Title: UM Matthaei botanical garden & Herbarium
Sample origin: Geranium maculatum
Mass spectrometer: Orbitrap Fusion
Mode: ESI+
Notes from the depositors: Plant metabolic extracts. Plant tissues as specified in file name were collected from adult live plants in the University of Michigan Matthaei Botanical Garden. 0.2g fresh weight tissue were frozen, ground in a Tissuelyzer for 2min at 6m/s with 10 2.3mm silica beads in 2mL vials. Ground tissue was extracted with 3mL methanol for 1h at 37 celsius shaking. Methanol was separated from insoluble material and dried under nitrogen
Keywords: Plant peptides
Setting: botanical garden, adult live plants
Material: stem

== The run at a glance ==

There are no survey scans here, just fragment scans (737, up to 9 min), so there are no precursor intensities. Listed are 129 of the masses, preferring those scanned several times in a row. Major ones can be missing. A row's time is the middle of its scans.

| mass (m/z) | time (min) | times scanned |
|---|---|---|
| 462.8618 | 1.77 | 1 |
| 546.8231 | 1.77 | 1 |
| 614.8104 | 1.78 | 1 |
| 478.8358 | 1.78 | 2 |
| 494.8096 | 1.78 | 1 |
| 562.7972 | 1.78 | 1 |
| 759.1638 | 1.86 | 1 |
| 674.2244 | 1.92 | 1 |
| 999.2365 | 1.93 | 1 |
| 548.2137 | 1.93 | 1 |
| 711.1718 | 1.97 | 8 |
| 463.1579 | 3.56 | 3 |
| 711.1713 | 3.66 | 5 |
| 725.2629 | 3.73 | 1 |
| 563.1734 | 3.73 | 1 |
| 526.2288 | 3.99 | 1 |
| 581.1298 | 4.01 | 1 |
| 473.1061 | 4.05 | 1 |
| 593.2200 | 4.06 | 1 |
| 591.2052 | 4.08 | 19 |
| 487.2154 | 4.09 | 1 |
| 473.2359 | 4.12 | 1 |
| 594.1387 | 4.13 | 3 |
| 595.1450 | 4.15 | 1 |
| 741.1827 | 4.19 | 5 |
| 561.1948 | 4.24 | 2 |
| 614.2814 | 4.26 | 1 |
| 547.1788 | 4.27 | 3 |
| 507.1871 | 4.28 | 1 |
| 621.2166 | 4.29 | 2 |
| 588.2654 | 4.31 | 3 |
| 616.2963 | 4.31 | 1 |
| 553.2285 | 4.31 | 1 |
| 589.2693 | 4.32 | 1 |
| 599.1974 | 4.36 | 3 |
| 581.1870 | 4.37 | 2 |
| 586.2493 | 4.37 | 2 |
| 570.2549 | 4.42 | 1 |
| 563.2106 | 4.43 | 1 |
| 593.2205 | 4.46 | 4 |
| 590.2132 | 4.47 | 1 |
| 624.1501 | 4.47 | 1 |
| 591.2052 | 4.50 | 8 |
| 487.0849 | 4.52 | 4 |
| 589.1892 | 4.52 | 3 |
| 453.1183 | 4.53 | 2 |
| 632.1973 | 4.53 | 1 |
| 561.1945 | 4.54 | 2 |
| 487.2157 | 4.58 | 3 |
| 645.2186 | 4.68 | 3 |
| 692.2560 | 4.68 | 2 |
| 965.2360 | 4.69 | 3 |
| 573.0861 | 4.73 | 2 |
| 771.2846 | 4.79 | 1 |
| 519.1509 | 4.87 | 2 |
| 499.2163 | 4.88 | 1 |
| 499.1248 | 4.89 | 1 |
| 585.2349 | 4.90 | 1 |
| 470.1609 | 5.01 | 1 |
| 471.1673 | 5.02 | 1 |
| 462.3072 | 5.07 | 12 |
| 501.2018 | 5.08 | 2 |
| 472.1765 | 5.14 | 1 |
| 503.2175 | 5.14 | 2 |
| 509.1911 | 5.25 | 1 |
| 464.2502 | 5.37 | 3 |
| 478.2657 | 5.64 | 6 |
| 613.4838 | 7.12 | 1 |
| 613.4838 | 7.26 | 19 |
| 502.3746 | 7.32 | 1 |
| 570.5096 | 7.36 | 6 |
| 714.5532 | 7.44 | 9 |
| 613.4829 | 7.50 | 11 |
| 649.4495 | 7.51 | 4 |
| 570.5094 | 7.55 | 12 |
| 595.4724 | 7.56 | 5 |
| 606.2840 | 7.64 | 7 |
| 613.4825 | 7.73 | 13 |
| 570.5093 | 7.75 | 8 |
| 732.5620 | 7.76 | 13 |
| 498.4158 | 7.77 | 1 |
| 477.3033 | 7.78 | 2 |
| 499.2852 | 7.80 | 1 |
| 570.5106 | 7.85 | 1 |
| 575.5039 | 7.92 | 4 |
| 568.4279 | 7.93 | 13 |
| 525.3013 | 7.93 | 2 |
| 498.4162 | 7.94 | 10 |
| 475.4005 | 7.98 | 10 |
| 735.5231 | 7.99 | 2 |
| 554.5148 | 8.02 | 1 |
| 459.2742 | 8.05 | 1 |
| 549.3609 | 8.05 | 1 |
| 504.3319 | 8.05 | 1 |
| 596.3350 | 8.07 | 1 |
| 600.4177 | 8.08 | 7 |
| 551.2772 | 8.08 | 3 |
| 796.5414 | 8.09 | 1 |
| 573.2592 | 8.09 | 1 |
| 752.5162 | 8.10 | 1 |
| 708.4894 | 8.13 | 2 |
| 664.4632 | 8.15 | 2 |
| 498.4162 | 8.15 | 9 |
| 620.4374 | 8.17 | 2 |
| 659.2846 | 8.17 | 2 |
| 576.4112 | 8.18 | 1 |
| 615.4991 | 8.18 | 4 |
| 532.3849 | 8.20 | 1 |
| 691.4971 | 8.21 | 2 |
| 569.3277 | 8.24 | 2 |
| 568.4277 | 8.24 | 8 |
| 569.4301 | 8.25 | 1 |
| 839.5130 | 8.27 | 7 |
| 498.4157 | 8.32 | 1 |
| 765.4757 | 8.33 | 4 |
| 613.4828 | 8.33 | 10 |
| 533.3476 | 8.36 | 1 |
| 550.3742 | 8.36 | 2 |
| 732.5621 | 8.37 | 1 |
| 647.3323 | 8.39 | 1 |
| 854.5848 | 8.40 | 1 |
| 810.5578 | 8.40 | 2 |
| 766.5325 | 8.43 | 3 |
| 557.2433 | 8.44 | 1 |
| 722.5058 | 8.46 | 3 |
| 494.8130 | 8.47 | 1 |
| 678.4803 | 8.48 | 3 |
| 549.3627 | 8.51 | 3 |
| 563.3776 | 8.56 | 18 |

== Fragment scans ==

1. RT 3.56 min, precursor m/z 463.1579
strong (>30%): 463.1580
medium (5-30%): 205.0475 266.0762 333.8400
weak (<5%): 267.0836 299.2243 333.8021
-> Tentatively COc1cc(C(O)C(CO)Oc2c(OC)cc(C(O)C(O)CO)cc2OC)ccc1O (C21H28O10, [M+Na]+).
Structure candidates for C21H28O10 [M+Na]+, most likely first:
0.59 COc1cc(C(O)C(CO)Oc2c(OC)cc(C(O)C(O)CO)cc2OC)ccc1O
0.41 none of these

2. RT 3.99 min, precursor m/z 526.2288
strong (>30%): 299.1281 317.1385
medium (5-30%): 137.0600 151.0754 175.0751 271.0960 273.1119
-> Tentatively 4,7'-Epoxy-3'-methoxy-4',5,9,9'-lignanetetrol 9'-glucoside, COc1cc(C2Oc3c(O)cc(CCCO)cc3C2COC2OC(CO)C(O)C(O)C2O)ccc1O or a related isomer (C25H32O11, [M+NH4]+). Class: 2-arylbenzofuran flavonoids.
Structure candidates for C25H32O11 [M+NH4]+, most likely first:
0.28 4,7'-Epoxy-3'-methoxy-4',5,9,9'-lignanetetrol 9'-glucoside, COc1cc(C2Oc3c(O)cc(CCCO)cc3C2COC2OC(CO)C(O)C(O)C2O)ccc1O
0.04 Massonianoside D, COc1cc(C2Oc3c(O)cc(CCCO)cc3C2CO)ccc1OC1OC(CO)C(O)C(O)C1O
0.68 none of these

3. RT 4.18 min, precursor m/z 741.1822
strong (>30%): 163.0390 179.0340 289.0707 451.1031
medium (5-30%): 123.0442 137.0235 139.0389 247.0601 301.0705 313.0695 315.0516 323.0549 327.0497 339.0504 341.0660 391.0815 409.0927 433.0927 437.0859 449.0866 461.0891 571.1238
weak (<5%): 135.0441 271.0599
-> Likely cinchonain IIa, O=C1CC(c2ccc(O)c(O)c2)c2c(cc(O)c3c2OC(c2ccc(O)c(O)c2)C(O)C3c2c(O)cc(O)c3c2OC(c2ccc(O)c(O)c2)C(O)C3)O1 (C39H32O15, [M+H]+). Class: Flavonoids.
Structure candidates for C39H32O15 [M+H]+, most likely first:
0.75 cinchonain IIa, O=C1CC(c2ccc(O)c(O)c2)c2c(cc(O)c3c2OC(c2ccc(O)c(O)c2)C(O)C3c2c(O)cc(O)c3c2OC(c2ccc(O)c(O)c2)C(O)C3)O1
0.25 none of these

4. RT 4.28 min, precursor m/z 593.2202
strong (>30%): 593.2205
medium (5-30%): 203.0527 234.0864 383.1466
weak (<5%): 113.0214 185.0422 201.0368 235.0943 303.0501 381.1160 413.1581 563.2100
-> Tentatively Rourinoside, COc1cc(C(OC2OC(CO)C(O)C(O)C2O)C(CO)Oc2c(OC)cc(CCCO)cc2OC)ccc1O or a related isomer (C27H38O13, [M+Na]+). Class: Lignan glycosides.
Structure candidates for C27H38O13 [M+Na]+, most likely first:
0.42 Rourinoside, COc1cc(C(OC2OC(CO)C(O)C(O)C2O)C(CO)Oc2c(OC)cc(CCCO)cc2OC)ccc1O
0.58 none of these

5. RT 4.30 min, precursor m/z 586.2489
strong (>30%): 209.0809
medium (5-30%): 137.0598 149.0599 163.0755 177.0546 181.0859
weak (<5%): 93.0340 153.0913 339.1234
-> Tentatively Citrusin B, COc1cc(C(O)C(CO)Oc2c(OC)cc(C=CCO)cc2OC)ccc1OC1OC(CO)C(O)C(O)C1O or a related isomer (C27H36O13, [M+NH4]+).
Structure candidates for C27H36O13 [M+NH4]+, most likely first:
0.30 Citrusin B, COc1cc(C(O)C(CO)Oc2c(OC)cc(C=CCO)cc2OC)ccc1OC1OC(CO)C(O)C(O)C1O
0.11 Guaiacylglycerol beta-sinapyl ether 7-O-glucoside, COc1cc(C(OC2OC(CO)C(O)C(O)C2O)C(CO)Oc2c(OC)cc(C=CCO)cc2OC)ccc1O
0.03 COc1cc(C(O)C(CO)Oc2c(OC)cc(C=CCOC3OC(CO)C(O)C(O)C3O)cc2OC)ccc1O
0.56 none of these

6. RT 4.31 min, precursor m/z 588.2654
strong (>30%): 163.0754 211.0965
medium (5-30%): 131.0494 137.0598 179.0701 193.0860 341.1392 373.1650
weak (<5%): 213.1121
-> Tentatively COc1cc(C(O)C(CO)Oc2c(OC)cc(CCCO)cc2OC)ccc1OC1OC(CO)C(O)C(O)C1O or a related isomer (C27H38O13, [M+NH4]+). Class: Lignan glycosides.

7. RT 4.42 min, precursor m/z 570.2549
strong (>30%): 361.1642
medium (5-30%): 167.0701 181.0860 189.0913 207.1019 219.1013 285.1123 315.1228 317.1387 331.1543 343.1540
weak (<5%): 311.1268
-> Tentatively COc1cc(C2Oc3c(OC)cc(CCCO)cc3C2COC2OC(CO)C(O)C(O)C2O)cc(OC)c1O or a related isomer (C27H36O12, [M+NH4]+). Class: 2-arylbenzofuran flavonoids.

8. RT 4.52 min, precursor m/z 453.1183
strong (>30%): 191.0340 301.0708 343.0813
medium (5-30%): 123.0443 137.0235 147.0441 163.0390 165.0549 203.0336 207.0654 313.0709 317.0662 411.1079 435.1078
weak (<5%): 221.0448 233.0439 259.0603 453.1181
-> Mass differences fit C2H2O to 411.1079. Tentatively Cinchonain-Ib, O=C1CC(c2ccc(O)c(O)c2)c2c(cc(O)c3c2OC(c2ccc(O)c(O)c2)C(O)C3)O1 (C24H20O9, [M+H]+). Class: Flavonoids.
Structure candidates for C24H20O9 [M+H]+, most likely first:
0.67 Cinchonain-Ib, O=C1CC(c2ccc(O)c(O)c2)c2c(cc(O)c3c2OC(c2ccc(O)c(O)c2)C(O)C3)O1
0.05 cinchonain Id, O=C1CC(c2ccc(O)c(O)c2)c2c(O)cc3c(c2O1)CC(O)C(c1ccc(O)c(O)c1)O3
0.04 O=C1CC(c2ccc(O)c(O)c2)c2c(cc3c(c2O)CC(O)C(c2ccc(O)c(O)c2)O3)O1
0.24 none of these

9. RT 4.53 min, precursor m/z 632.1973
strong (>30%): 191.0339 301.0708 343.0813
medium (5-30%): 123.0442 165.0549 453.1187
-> Tentatively O=C1CC(c2ccc(OC3OC(CO)C(O)C(O)C3O)c(O)c2)c2c(O)cc3c(c2O1)CC(O)C(c1ccc(O)c(O)c1)O3 or a related isomer (C30H30O14, [M+NH4]+). Class: Flavonoids.
Structure candidates for C30H30O14 [M+NH4]+, most likely first:
0.07 O=C1CC(c2ccc(OC3OC(CO)C(O)C(O)C3O)c(O)c2)c2c(O)cc3c(c2O1)CC(O)C(c1ccc(O)c(O)c1)O3
0.06 Cinchonain Id 7-glucoside, O=C1CC(c2ccc(O)c(O)c2)c2c(OC3OC(CO)C(O)C(O)C3O)cc3c(c2O1)CC(O)C(c1ccc(O)c(O)c1)O3
0.87 none of these

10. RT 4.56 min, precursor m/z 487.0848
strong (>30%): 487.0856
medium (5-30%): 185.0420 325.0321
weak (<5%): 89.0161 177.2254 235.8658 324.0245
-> Mass differences fit C6H10O5 to 325.0321. Tentatively Hyperoside, O=c1c(OC2OC(CO)C(O)C(O)C2O)c(-c2ccc(O)c(O)c2)oc2cc(O)cc(O)c12 or a related isomer (C21H20O12, [M+Na]+). Class: Flavonoids.

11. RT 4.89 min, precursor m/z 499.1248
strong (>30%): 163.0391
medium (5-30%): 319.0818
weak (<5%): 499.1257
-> Tentatively Isochlorogenic acid A, O=C(C=Cc1ccc(O)c(O)c1)OC1CC(O)(C(=O)O)CC(OC(=O)C=Cc2ccc(O)c(O)c2)C1O (C25H24O12, [M+H-H2O]+). Class: Organooxygen compounds.
Structure candidates, most likely first:
0.51 Isochlorogenic acid A, O=C(C=Cc1ccc(O)c(O)c1)OC1CC(O)(C(=O)O)CC(OC(=O)C=Cc2ccc(O)c(O)c2)C1O as [M+H-H2O]+
0.06 3,4-di-O-caffeoylquinic acid, O=C(C=Cc1ccc(O)c(O)c1)OC1CC(O)(C(=O)O)CC(O)C1OC(=O)C=Cc1ccc(O)c(O)c1 as [M+H-H2O]+
0.06 Cynarin, O=C(C=Cc1ccc(O)c(O)c1)OC1CC(OC(=O)C=Cc2ccc(O)c(O)c2)(C(=O)O)CC(O)C1O as [M+H-H2O]+
0.05 3,4-Dicaffeoyl-1,5-quinolactone, O=C(C=Cc1ccc(O)c(O)c1)OC1CC2(O)CC(OC2=O)C1OC(=O)C=Cc1ccc(O)c(O)c1 as [M+H]+
0.32 none of these

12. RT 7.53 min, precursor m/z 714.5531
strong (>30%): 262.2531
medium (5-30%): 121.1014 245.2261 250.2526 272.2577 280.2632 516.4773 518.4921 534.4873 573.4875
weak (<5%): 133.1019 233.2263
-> Tentatively the lipid HexCer 34:2;O3 (C40H75NO9, [M+H]+).

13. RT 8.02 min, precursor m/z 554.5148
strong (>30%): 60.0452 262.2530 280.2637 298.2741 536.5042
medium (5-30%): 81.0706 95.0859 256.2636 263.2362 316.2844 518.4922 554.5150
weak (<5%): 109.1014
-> Mass differences fit H2O to 536.5042. Tentatively the lipid Cer 34:1;O3 (C34H67NO4, [M+H]+).

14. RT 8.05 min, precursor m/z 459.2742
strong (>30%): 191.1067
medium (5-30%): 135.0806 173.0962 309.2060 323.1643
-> Likely CCCCOCCOCC(O)COc1ccc(C(C)(C)c2ccc(OCC3CO3)cc2)cc1 (C27H38O6, [M+H]+). Class: Benzene and substituted derivatives.
Structure candidates for C27H38O6 [M+H]+, most likely first:
0.70 CCCCOCCOCC(O)COc1ccc(C(C)(C)c2ccc(OCC3CO3)cc2)cc1
0.30 none of these

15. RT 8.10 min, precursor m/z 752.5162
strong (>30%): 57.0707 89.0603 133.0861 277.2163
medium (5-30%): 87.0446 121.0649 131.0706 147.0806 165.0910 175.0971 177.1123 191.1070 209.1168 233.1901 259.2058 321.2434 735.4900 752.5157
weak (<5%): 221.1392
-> Likely CC(C)(C)CC(C)(C)c1ccc(OCCOCCOCCOCCOCCOCCOCCOCCOCCOCCOCCOCCO)cc1 (C38H70O13, [M+NH4]+). Class: Benzene and substituted derivatives.
Structure candidates for C38H70O13 [M+NH4]+, most likely first:
0.73 CC(C)(C)CC(C)(C)c1ccc(OCCOCCOCCOCCOCCOCCOCCOCCOCCOCCOCCOCCO)cc1
0.04 CCCCCCCCc1ccc(OCCOCCOCCOCCOCCOCCOCCOCCOCCOCCOCCOCCO)cc1
0.23 none of these

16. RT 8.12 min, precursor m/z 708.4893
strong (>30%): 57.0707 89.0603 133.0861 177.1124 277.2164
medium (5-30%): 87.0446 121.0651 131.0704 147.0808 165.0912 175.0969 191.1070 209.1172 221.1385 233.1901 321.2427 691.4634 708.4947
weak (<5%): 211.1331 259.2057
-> Tentatively Octoxynol-11, CC(C)(C)CC(C)(C)c1ccc(OCCOCCOCCOCCOCCOCCOCCOCCOCCOCCOCCO)cc1 (C36H66O12, [M+NH4]+). Class: Benzene and substituted derivatives.
Structure candidates for C36H66O12 [M+NH4]+, most likely first:
0.65 Octoxynol-11, CC(C)(C)CC(C)(C)c1ccc(OCCOCCOCCOCCOCCOCCOCCOCCOCCOCCOCCO)cc1
0.03 CCCCCCCCc1ccc(OCCOCCOCCOCCOCCOCCOCCOCCOCCOCCOCCO)cc1
0.32 none of these

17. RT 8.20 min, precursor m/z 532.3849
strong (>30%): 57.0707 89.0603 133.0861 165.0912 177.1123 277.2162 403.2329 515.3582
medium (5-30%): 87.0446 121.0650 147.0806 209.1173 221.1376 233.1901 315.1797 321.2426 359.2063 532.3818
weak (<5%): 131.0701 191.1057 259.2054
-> Mass differences fit NH3 to 515.3582. Likely CC(C)(C)CC(C)(C)c1ccc(OCCOCCOCCOCCOCCOCCOCCO)cc1 (C28H50O8, [M+NH4]+). Class: Benzene and substituted derivatives.
Structure candidates for C28H50O8 [M+NH4]+, most likely first:
0.79 CC(C)(C)CC(C)(C)c1ccc(OCCOCCOCCOCCOCCOCCOCCO)cc1
0.21 none of these

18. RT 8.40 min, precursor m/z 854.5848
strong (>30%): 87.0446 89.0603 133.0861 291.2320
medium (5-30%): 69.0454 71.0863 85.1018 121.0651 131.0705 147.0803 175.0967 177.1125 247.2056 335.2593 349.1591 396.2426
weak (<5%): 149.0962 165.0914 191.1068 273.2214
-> Tentatively CCCCCCCCCc1ccc(OCCOCCOCCOCCOCCOCCOCCOCCOCCOCCOCCOCCOCCOCCO)cc1 or a related isomer (C43H80O15, [M+NH4]+).
Structure candidates for C43H80O15 [M+NH4]+, most likely first:
0.33 CCCCCCCCCc1ccc(OCCOCCOCCOCCOCCOCCOCCOCCOCCOCCOCCOCCOCCOCCO)cc1
0.06 CCC(C)CCC(CC)c1ccc(OCCOCCOCCOCCOCCOCCOCCOCCOCCOCCOCCOCCOCCOCCO)cc1
0.04 CCCCCCC(C)(C)c1ccc(OCCOCCOCCOCCOCCOCCOCCOCCOCCOCCOCCOCCOCCOCCO)cc1
0.57 none of these

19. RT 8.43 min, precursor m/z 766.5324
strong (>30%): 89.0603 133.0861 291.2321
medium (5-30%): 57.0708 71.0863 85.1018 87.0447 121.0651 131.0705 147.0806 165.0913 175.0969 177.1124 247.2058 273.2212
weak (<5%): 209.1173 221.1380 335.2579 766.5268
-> Tentatively CCCCCCCCCc1ccc(OCCOCCOCCOCCOCCOCCOCCOCCOCCOCCOCCOCCO)cc1 or a related isomer (C39H72O13, [M+NH4]+).
Structure candidates for C39H72O13 [M+NH4]+, most likely first:
0.33 CCCCCCCCCc1ccc(OCCOCCOCCOCCOCCOCCOCCOCCOCCOCCOCCOCCO)cc1
0.04 CCCCCCC(C)(C)c1ccc(OCCOCCOCCOCCOCCOCCOCCOCCOCCOCCOCCOCCO)cc1
0.63 none of these

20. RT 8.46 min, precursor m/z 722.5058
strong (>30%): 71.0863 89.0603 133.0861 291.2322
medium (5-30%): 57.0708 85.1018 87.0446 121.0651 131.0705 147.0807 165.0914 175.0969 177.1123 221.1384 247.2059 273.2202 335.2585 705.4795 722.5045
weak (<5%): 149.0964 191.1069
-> Tentatively CCCCCCCCCc1ccc(OCCOCCOCCOCCOCCOCCOCCOCCOCCOCCOCCO)cc1 or a related isomer (C37H68O12, [M+NH4]+). Class: Phenol ethers.
Structure candidates for C37H68O12 [M+NH4]+, most likely first:
0.37 CCCCCCCCCc1ccc(OCCOCCOCCOCCOCCOCCOCCOCCOCCOCCOCCO)cc1
0.11 CCCCCCC(C)(C)c1ccc(OCCOCCOCCOCCOCCOCCOCCOCCOCCOCCOCCO)cc1
0.06 CCC(C)CCC(CC)c1ccc(OCCOCCOCCOCCOCCOCCOCCOCCOCCOCCOCCO)cc1
0.46 none of these

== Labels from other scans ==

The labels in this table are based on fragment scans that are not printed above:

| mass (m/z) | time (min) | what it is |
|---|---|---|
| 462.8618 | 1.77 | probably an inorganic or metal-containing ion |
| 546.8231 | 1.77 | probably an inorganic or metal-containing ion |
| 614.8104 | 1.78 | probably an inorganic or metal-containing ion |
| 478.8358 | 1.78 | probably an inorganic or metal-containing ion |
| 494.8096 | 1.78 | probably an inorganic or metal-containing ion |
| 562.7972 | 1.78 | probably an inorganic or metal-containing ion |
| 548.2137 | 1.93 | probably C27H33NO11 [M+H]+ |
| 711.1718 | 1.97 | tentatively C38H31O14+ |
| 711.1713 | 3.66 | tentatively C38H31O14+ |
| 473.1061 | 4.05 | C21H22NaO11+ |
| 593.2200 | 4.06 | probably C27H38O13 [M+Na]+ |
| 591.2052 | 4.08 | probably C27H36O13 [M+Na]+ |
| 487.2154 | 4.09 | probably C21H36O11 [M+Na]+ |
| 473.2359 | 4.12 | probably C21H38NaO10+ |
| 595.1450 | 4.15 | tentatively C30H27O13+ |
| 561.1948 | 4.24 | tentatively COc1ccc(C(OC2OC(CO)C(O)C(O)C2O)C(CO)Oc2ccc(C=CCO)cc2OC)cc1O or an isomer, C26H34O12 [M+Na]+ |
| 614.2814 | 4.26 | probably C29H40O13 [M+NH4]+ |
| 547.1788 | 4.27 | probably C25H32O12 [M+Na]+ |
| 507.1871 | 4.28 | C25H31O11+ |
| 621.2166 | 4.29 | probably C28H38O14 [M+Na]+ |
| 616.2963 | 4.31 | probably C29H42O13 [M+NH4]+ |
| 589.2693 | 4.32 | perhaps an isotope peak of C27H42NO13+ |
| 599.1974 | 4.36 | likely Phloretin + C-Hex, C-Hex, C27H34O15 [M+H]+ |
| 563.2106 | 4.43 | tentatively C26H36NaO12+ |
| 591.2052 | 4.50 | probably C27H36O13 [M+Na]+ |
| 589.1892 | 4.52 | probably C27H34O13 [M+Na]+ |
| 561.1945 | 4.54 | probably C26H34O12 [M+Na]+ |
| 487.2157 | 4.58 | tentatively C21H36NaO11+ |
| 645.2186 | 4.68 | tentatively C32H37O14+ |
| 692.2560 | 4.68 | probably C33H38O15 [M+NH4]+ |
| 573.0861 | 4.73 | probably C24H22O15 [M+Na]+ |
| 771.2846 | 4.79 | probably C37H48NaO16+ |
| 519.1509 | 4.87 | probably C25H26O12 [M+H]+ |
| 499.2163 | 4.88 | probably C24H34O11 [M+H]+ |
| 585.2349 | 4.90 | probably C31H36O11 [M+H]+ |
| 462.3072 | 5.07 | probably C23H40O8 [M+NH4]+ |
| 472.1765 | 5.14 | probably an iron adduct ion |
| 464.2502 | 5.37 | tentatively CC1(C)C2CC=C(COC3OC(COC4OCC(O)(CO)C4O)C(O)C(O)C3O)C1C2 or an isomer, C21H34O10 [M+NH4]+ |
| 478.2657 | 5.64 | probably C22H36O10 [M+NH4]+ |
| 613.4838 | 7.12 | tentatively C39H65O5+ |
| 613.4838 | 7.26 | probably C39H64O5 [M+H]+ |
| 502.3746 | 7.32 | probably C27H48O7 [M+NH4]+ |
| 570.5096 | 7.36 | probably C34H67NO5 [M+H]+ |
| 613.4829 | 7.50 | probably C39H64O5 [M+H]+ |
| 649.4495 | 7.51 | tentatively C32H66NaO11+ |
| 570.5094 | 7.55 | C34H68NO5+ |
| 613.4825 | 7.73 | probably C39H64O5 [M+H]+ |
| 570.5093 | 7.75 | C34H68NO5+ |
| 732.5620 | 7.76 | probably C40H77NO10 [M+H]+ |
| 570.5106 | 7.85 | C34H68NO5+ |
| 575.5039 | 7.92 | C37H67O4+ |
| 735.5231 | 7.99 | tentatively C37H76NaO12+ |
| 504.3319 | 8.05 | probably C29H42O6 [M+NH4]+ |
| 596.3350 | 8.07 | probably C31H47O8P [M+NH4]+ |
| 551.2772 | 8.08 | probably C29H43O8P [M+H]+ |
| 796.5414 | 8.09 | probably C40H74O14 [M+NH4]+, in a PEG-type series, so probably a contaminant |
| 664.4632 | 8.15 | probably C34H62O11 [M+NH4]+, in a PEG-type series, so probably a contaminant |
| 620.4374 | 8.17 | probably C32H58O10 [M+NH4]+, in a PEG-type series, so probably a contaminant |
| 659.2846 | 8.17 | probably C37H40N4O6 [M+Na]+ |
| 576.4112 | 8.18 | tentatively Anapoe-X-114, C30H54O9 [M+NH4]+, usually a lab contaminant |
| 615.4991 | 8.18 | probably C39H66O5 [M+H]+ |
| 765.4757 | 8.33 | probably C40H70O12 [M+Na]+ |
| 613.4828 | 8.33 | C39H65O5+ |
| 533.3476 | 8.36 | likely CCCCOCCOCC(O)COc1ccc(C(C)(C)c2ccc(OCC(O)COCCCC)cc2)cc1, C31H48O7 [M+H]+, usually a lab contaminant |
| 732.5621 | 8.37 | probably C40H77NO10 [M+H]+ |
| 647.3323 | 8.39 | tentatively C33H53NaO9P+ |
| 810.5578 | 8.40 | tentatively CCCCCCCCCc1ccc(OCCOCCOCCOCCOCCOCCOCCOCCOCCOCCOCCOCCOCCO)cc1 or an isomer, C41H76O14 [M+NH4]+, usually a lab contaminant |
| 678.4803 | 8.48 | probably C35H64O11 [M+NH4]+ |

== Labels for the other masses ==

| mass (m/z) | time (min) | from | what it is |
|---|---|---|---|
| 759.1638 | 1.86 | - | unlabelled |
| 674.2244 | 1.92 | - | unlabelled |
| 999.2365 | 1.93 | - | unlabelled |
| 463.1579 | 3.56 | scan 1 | tentatively COc1cc(C(O)C(CO)Oc2c(OC)cc(C(O)C(O)CO)cc2OC)ccc1O, C21H28O10 [M+Na]+ |
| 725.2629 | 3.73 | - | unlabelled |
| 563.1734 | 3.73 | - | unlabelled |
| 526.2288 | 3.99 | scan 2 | tentatively 4,7'-Epoxy-3'-methoxy-4',5,9,9'-lignanetetrol 9'-glucoside or an isomer, C25H32O11 [M+NH4]+ |
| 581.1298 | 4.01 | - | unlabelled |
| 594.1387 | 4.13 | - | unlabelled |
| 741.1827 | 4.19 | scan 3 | likely cinchonain IIa, C39H32O15 [M+H]+ |
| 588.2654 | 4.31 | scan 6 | tentatively COc1cc(C(O)C(CO)Oc2c(OC)cc(CCCO)cc2OC)ccc1OC1OC(CO)C(O)C(O)C1O or an isomer, C27H38O13 [M+NH4]+ |
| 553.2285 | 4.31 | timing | probably [M+H-H2O]+ of the molecule that gives 588.2654 (C27H38O13) |
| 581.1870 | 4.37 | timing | probably [M+H-H2O]+ of the molecule that gives 599.1974 (likely Phloretin + C-Hex, C-Hex) |
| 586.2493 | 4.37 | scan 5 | tentatively Citrusin B or an isomer, C27H36O13 [M+NH4]+ |
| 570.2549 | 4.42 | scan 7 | tentatively COc1cc(C2Oc3c(OC)cc(CCCO)cc3C2COC2OC(CO)C(O)C(O)C2O)cc(OC)c1O or an isomer, C27H36O12 [M+NH4]+ |
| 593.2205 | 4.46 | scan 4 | tentatively Rourinoside or an isomer, C27H38O13 [M+Na]+ |
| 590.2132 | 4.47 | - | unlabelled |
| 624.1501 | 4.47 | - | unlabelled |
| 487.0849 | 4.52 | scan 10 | tentatively Hyperoside or an isomer, C21H20O12 [M+Na]+ |
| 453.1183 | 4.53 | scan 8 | tentatively Cinchonain-Ib, C24H20O9 [M+H]+ |
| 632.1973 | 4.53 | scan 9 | tentatively O=C1CC(c2ccc(OC3OC(CO)C(O)C(O)C3O)c(O)c2)c2c(O)cc3c(c2O1)CC(O)C(c1ccc(O)c(O)c1)O3 or an isomer, C30H30O14 [M+NH4]+ |
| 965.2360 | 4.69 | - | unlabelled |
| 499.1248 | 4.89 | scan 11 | tentatively Isochlorogenic acid A, C25H24O12 [M+H-H2O]+ |
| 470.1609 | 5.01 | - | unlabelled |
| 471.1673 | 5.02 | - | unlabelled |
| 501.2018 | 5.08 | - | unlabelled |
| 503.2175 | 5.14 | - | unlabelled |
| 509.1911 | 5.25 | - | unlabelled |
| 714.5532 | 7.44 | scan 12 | tentatively HexCer 34:2;O3, C40H75NO9 [M+H]+ |
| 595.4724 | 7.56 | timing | probably [M+H-H2O]+ of the molecule that gives 613.4829 (C39H64O5) |
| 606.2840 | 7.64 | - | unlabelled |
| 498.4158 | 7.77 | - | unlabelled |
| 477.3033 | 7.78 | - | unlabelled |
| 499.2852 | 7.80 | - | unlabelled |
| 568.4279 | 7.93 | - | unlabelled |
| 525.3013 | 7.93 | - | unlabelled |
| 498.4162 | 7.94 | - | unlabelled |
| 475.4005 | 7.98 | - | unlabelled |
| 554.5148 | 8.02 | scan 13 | tentatively Cer 34:1;O3, C34H67NO4 [M+H]+ |
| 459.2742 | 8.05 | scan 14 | likely CCCCOCCOCC(O)COc1ccc(C(C)(C)c2ccc(OCC3CO3)cc2)cc1, C27H38O6 [M+H]+, usually a lab contaminant |
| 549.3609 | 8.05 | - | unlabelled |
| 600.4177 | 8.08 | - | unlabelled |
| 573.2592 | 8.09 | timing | probably [M+Na]+ of the molecule that gives 551.2772 (C29H43O8P) |
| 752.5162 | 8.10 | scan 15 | likely CC(C)(C)CC(C)(C)c1ccc(OCCOCCOCCOCCOCCOCCOCCOCCOCCOCCOCCOCCO)cc1, C38H70O13 [M+NH4]+, usually a lab contaminant |
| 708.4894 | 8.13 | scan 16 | tentatively Octoxynol-11, C36H66O12 [M+NH4]+, usually a lab contaminant |
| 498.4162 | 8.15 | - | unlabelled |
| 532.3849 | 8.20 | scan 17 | likely CC(C)(C)CC(C)(C)c1ccc(OCCOCCOCCOCCOCCOCCOCCO)cc1, C28H50O8 [M+NH4]+, usually a lab contaminant |
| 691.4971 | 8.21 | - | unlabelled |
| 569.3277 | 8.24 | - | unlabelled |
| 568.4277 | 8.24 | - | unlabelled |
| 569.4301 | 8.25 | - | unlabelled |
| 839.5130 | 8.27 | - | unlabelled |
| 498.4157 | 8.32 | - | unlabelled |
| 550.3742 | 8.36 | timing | probably [M+NH4]+ of the molecule that gives 533.3476 (C31H48O7), usually a lab contaminant |
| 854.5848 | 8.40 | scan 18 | tentatively CCCCCCCCCc1ccc(OCCOCCOCCOCCOCCOCCOCCOCCOCCOCCOCCOCCOCCOCCO)cc1 or an isomer, C43H80O15 [M+NH4]+, usually a lab contaminant |
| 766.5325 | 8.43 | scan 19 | tentatively CCCCCCCCCc1ccc(OCCOCCOCCOCCOCCOCCOCCOCCOCCOCCOCCOCCO)cc1 or an isomer, C39H72O13 [M+NH4]+, usually a lab contaminant |
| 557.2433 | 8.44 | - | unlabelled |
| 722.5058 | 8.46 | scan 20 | tentatively CCCCCCCCCc1ccc(OCCOCCOCCOCCOCCOCCOCCOCCOCCOCCOCCO)cc1 or an isomer, C37H68O12 [M+NH4]+, usually a lab contaminant |
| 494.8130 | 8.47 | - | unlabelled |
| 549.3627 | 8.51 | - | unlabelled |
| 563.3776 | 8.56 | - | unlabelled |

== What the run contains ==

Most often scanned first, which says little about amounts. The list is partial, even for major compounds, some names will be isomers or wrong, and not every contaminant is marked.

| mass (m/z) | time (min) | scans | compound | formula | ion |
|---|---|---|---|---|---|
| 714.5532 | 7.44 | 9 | tentatively HexCer 34:2;O3 | C40H75NO9 | [M+H]+ |
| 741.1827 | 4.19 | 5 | likely cinchonain IIa | C39H32O15 | [M+H]+ |
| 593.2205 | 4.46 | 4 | tentatively Rourinoside or an isomer | C27H38O13 | [M+Na]+ |
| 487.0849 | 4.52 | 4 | tentatively Hyperoside or an isomer | C21H20O12 | [M+Na]+ |
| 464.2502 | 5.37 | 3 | tentatively CC1(C)C2CC=C(COC3OC(COC4OCC(O)(CO)C4O)C(O)C(O)C3O)C1C2 or an isomer | C21H34O10 | [M+NH4]+ |
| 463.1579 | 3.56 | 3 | tentatively COc1cc(C(O)C(CO)Oc2c(OC)cc(C(O)C(O)CO)cc2OC)ccc1O | C21H28O10 | [M+Na]+ |
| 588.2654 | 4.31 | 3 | tentatively COc1cc(C(O)C(CO)Oc2c(OC)cc(CCCO)cc2OC)ccc1OC1OC(CO)C(O)C(O)C1O or an isomer | C27H38O13 | [M+NH4]+ |
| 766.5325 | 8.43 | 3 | tentatively CCCCCCCCCc1ccc(OCCOCCOCCOCCOCCOCCOCCOCCOCCOCCOCCOCCO)cc1 or an isomer, usually a lab contaminant | C39H72O13 | [M+NH4]+ |
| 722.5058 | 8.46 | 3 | tentatively CCCCCCCCCc1ccc(OCCOCCOCCOCCOCCOCCOCCOCCOCCOCCOCCO)cc1 or an isomer, usually a lab contaminant | C37H68O12 | [M+NH4]+ |
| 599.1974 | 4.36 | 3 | likely Phloretin + C-Hex, C-Hex | C27H34O15 | [M+H]+ |
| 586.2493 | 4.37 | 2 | tentatively Citrusin B or an isomer | C27H36O13 | [M+NH4]+ |
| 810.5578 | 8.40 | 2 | tentatively CCCCCCCCCc1ccc(OCCOCCOCCOCCOCCOCCOCCOCCOCCOCCOCCOCCOCCO)cc1 or an isomer, usually a lab contaminant | C41H76O14 | [M+NH4]+ |
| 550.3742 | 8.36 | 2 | likely CCCCOCCOCC(O)COc1ccc(C(C)(C)c2ccc(OCC(O)COCCCC)cc2)cc1, usually a lab contaminant | C31H48O7 | probably [M+NH4]+ |
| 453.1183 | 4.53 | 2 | tentatively Cinchonain-Ib | C24H20O9 | [M+H]+ |
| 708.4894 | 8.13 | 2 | tentatively Octoxynol-11, usually a lab contaminant | C36H66O12 | [M+NH4]+ |
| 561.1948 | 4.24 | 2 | tentatively COc1ccc(C(OC2OC(CO)C(O)C(O)C2O)C(CO)Oc2ccc(C=CCO)cc2OC)cc1O or an isomer | C26H34O12 | [M+Na]+ |
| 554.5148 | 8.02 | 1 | tentatively Cer 34:1;O3 | C34H67NO4 | [M+H]+ |
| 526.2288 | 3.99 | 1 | tentatively 4,7'-Epoxy-3'-methoxy-4',5,9,9'-lignanetetrol 9'-glucoside or an isomer | C25H32O11 | [M+NH4]+ |
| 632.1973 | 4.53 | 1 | tentatively O=C1CC(c2ccc(OC3OC(CO)C(O)C(O)C3O)c(O)c2)c2c(O)cc3c(c2O1)CC(O)C(c1ccc(O)c(O)c1)O3 or an isomer | C30H30O14 | [M+NH4]+ |
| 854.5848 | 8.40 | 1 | tentatively CCCCCCCCCc1ccc(OCCOCCOCCOCCOCCOCCOCCOCCOCCOCCOCCOCCOCCOCCO)cc1 or an isomer, usually a lab contaminant | C43H80O15 | [M+NH4]+ |
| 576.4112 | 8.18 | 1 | tentatively Anapoe-X-114, usually a lab contaminant | C30H54O9 | [M+NH4]+ |
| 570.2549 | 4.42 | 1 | tentatively COc1cc(C2Oc3c(OC)cc(CCCO)cc3C2COC2OC(CO)C(O)C(O)C2O)cc(OC)c1O or an isomer | C27H36O12 | [M+NH4]+ |
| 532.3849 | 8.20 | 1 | likely CC(C)(C)CC(C)(C)c1ccc(OCCOCCOCCOCCOCCOCCOCCO)cc1, usually a lab contaminant | C28H50O8 | [M+NH4]+ |
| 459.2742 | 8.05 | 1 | likely CCCCOCCOCC(O)COc1ccc(C(C)(C)c2ccc(OCC3CO3)cc2)cc1, usually a lab contaminant | C27H38O6 | [M+H]+ |
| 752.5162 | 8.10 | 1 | likely CC(C)(C)CC(C)(C)c1ccc(OCCOCCOCCOCCOCCOCCOCCOCCOCCOCCOCCOCCO)cc1, usually a lab contaminant | C38H70O13 | [M+NH4]+ |
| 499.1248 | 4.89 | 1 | tentatively Isochlorogenic acid A | C25H24O12 | [M+H-H2O]+ |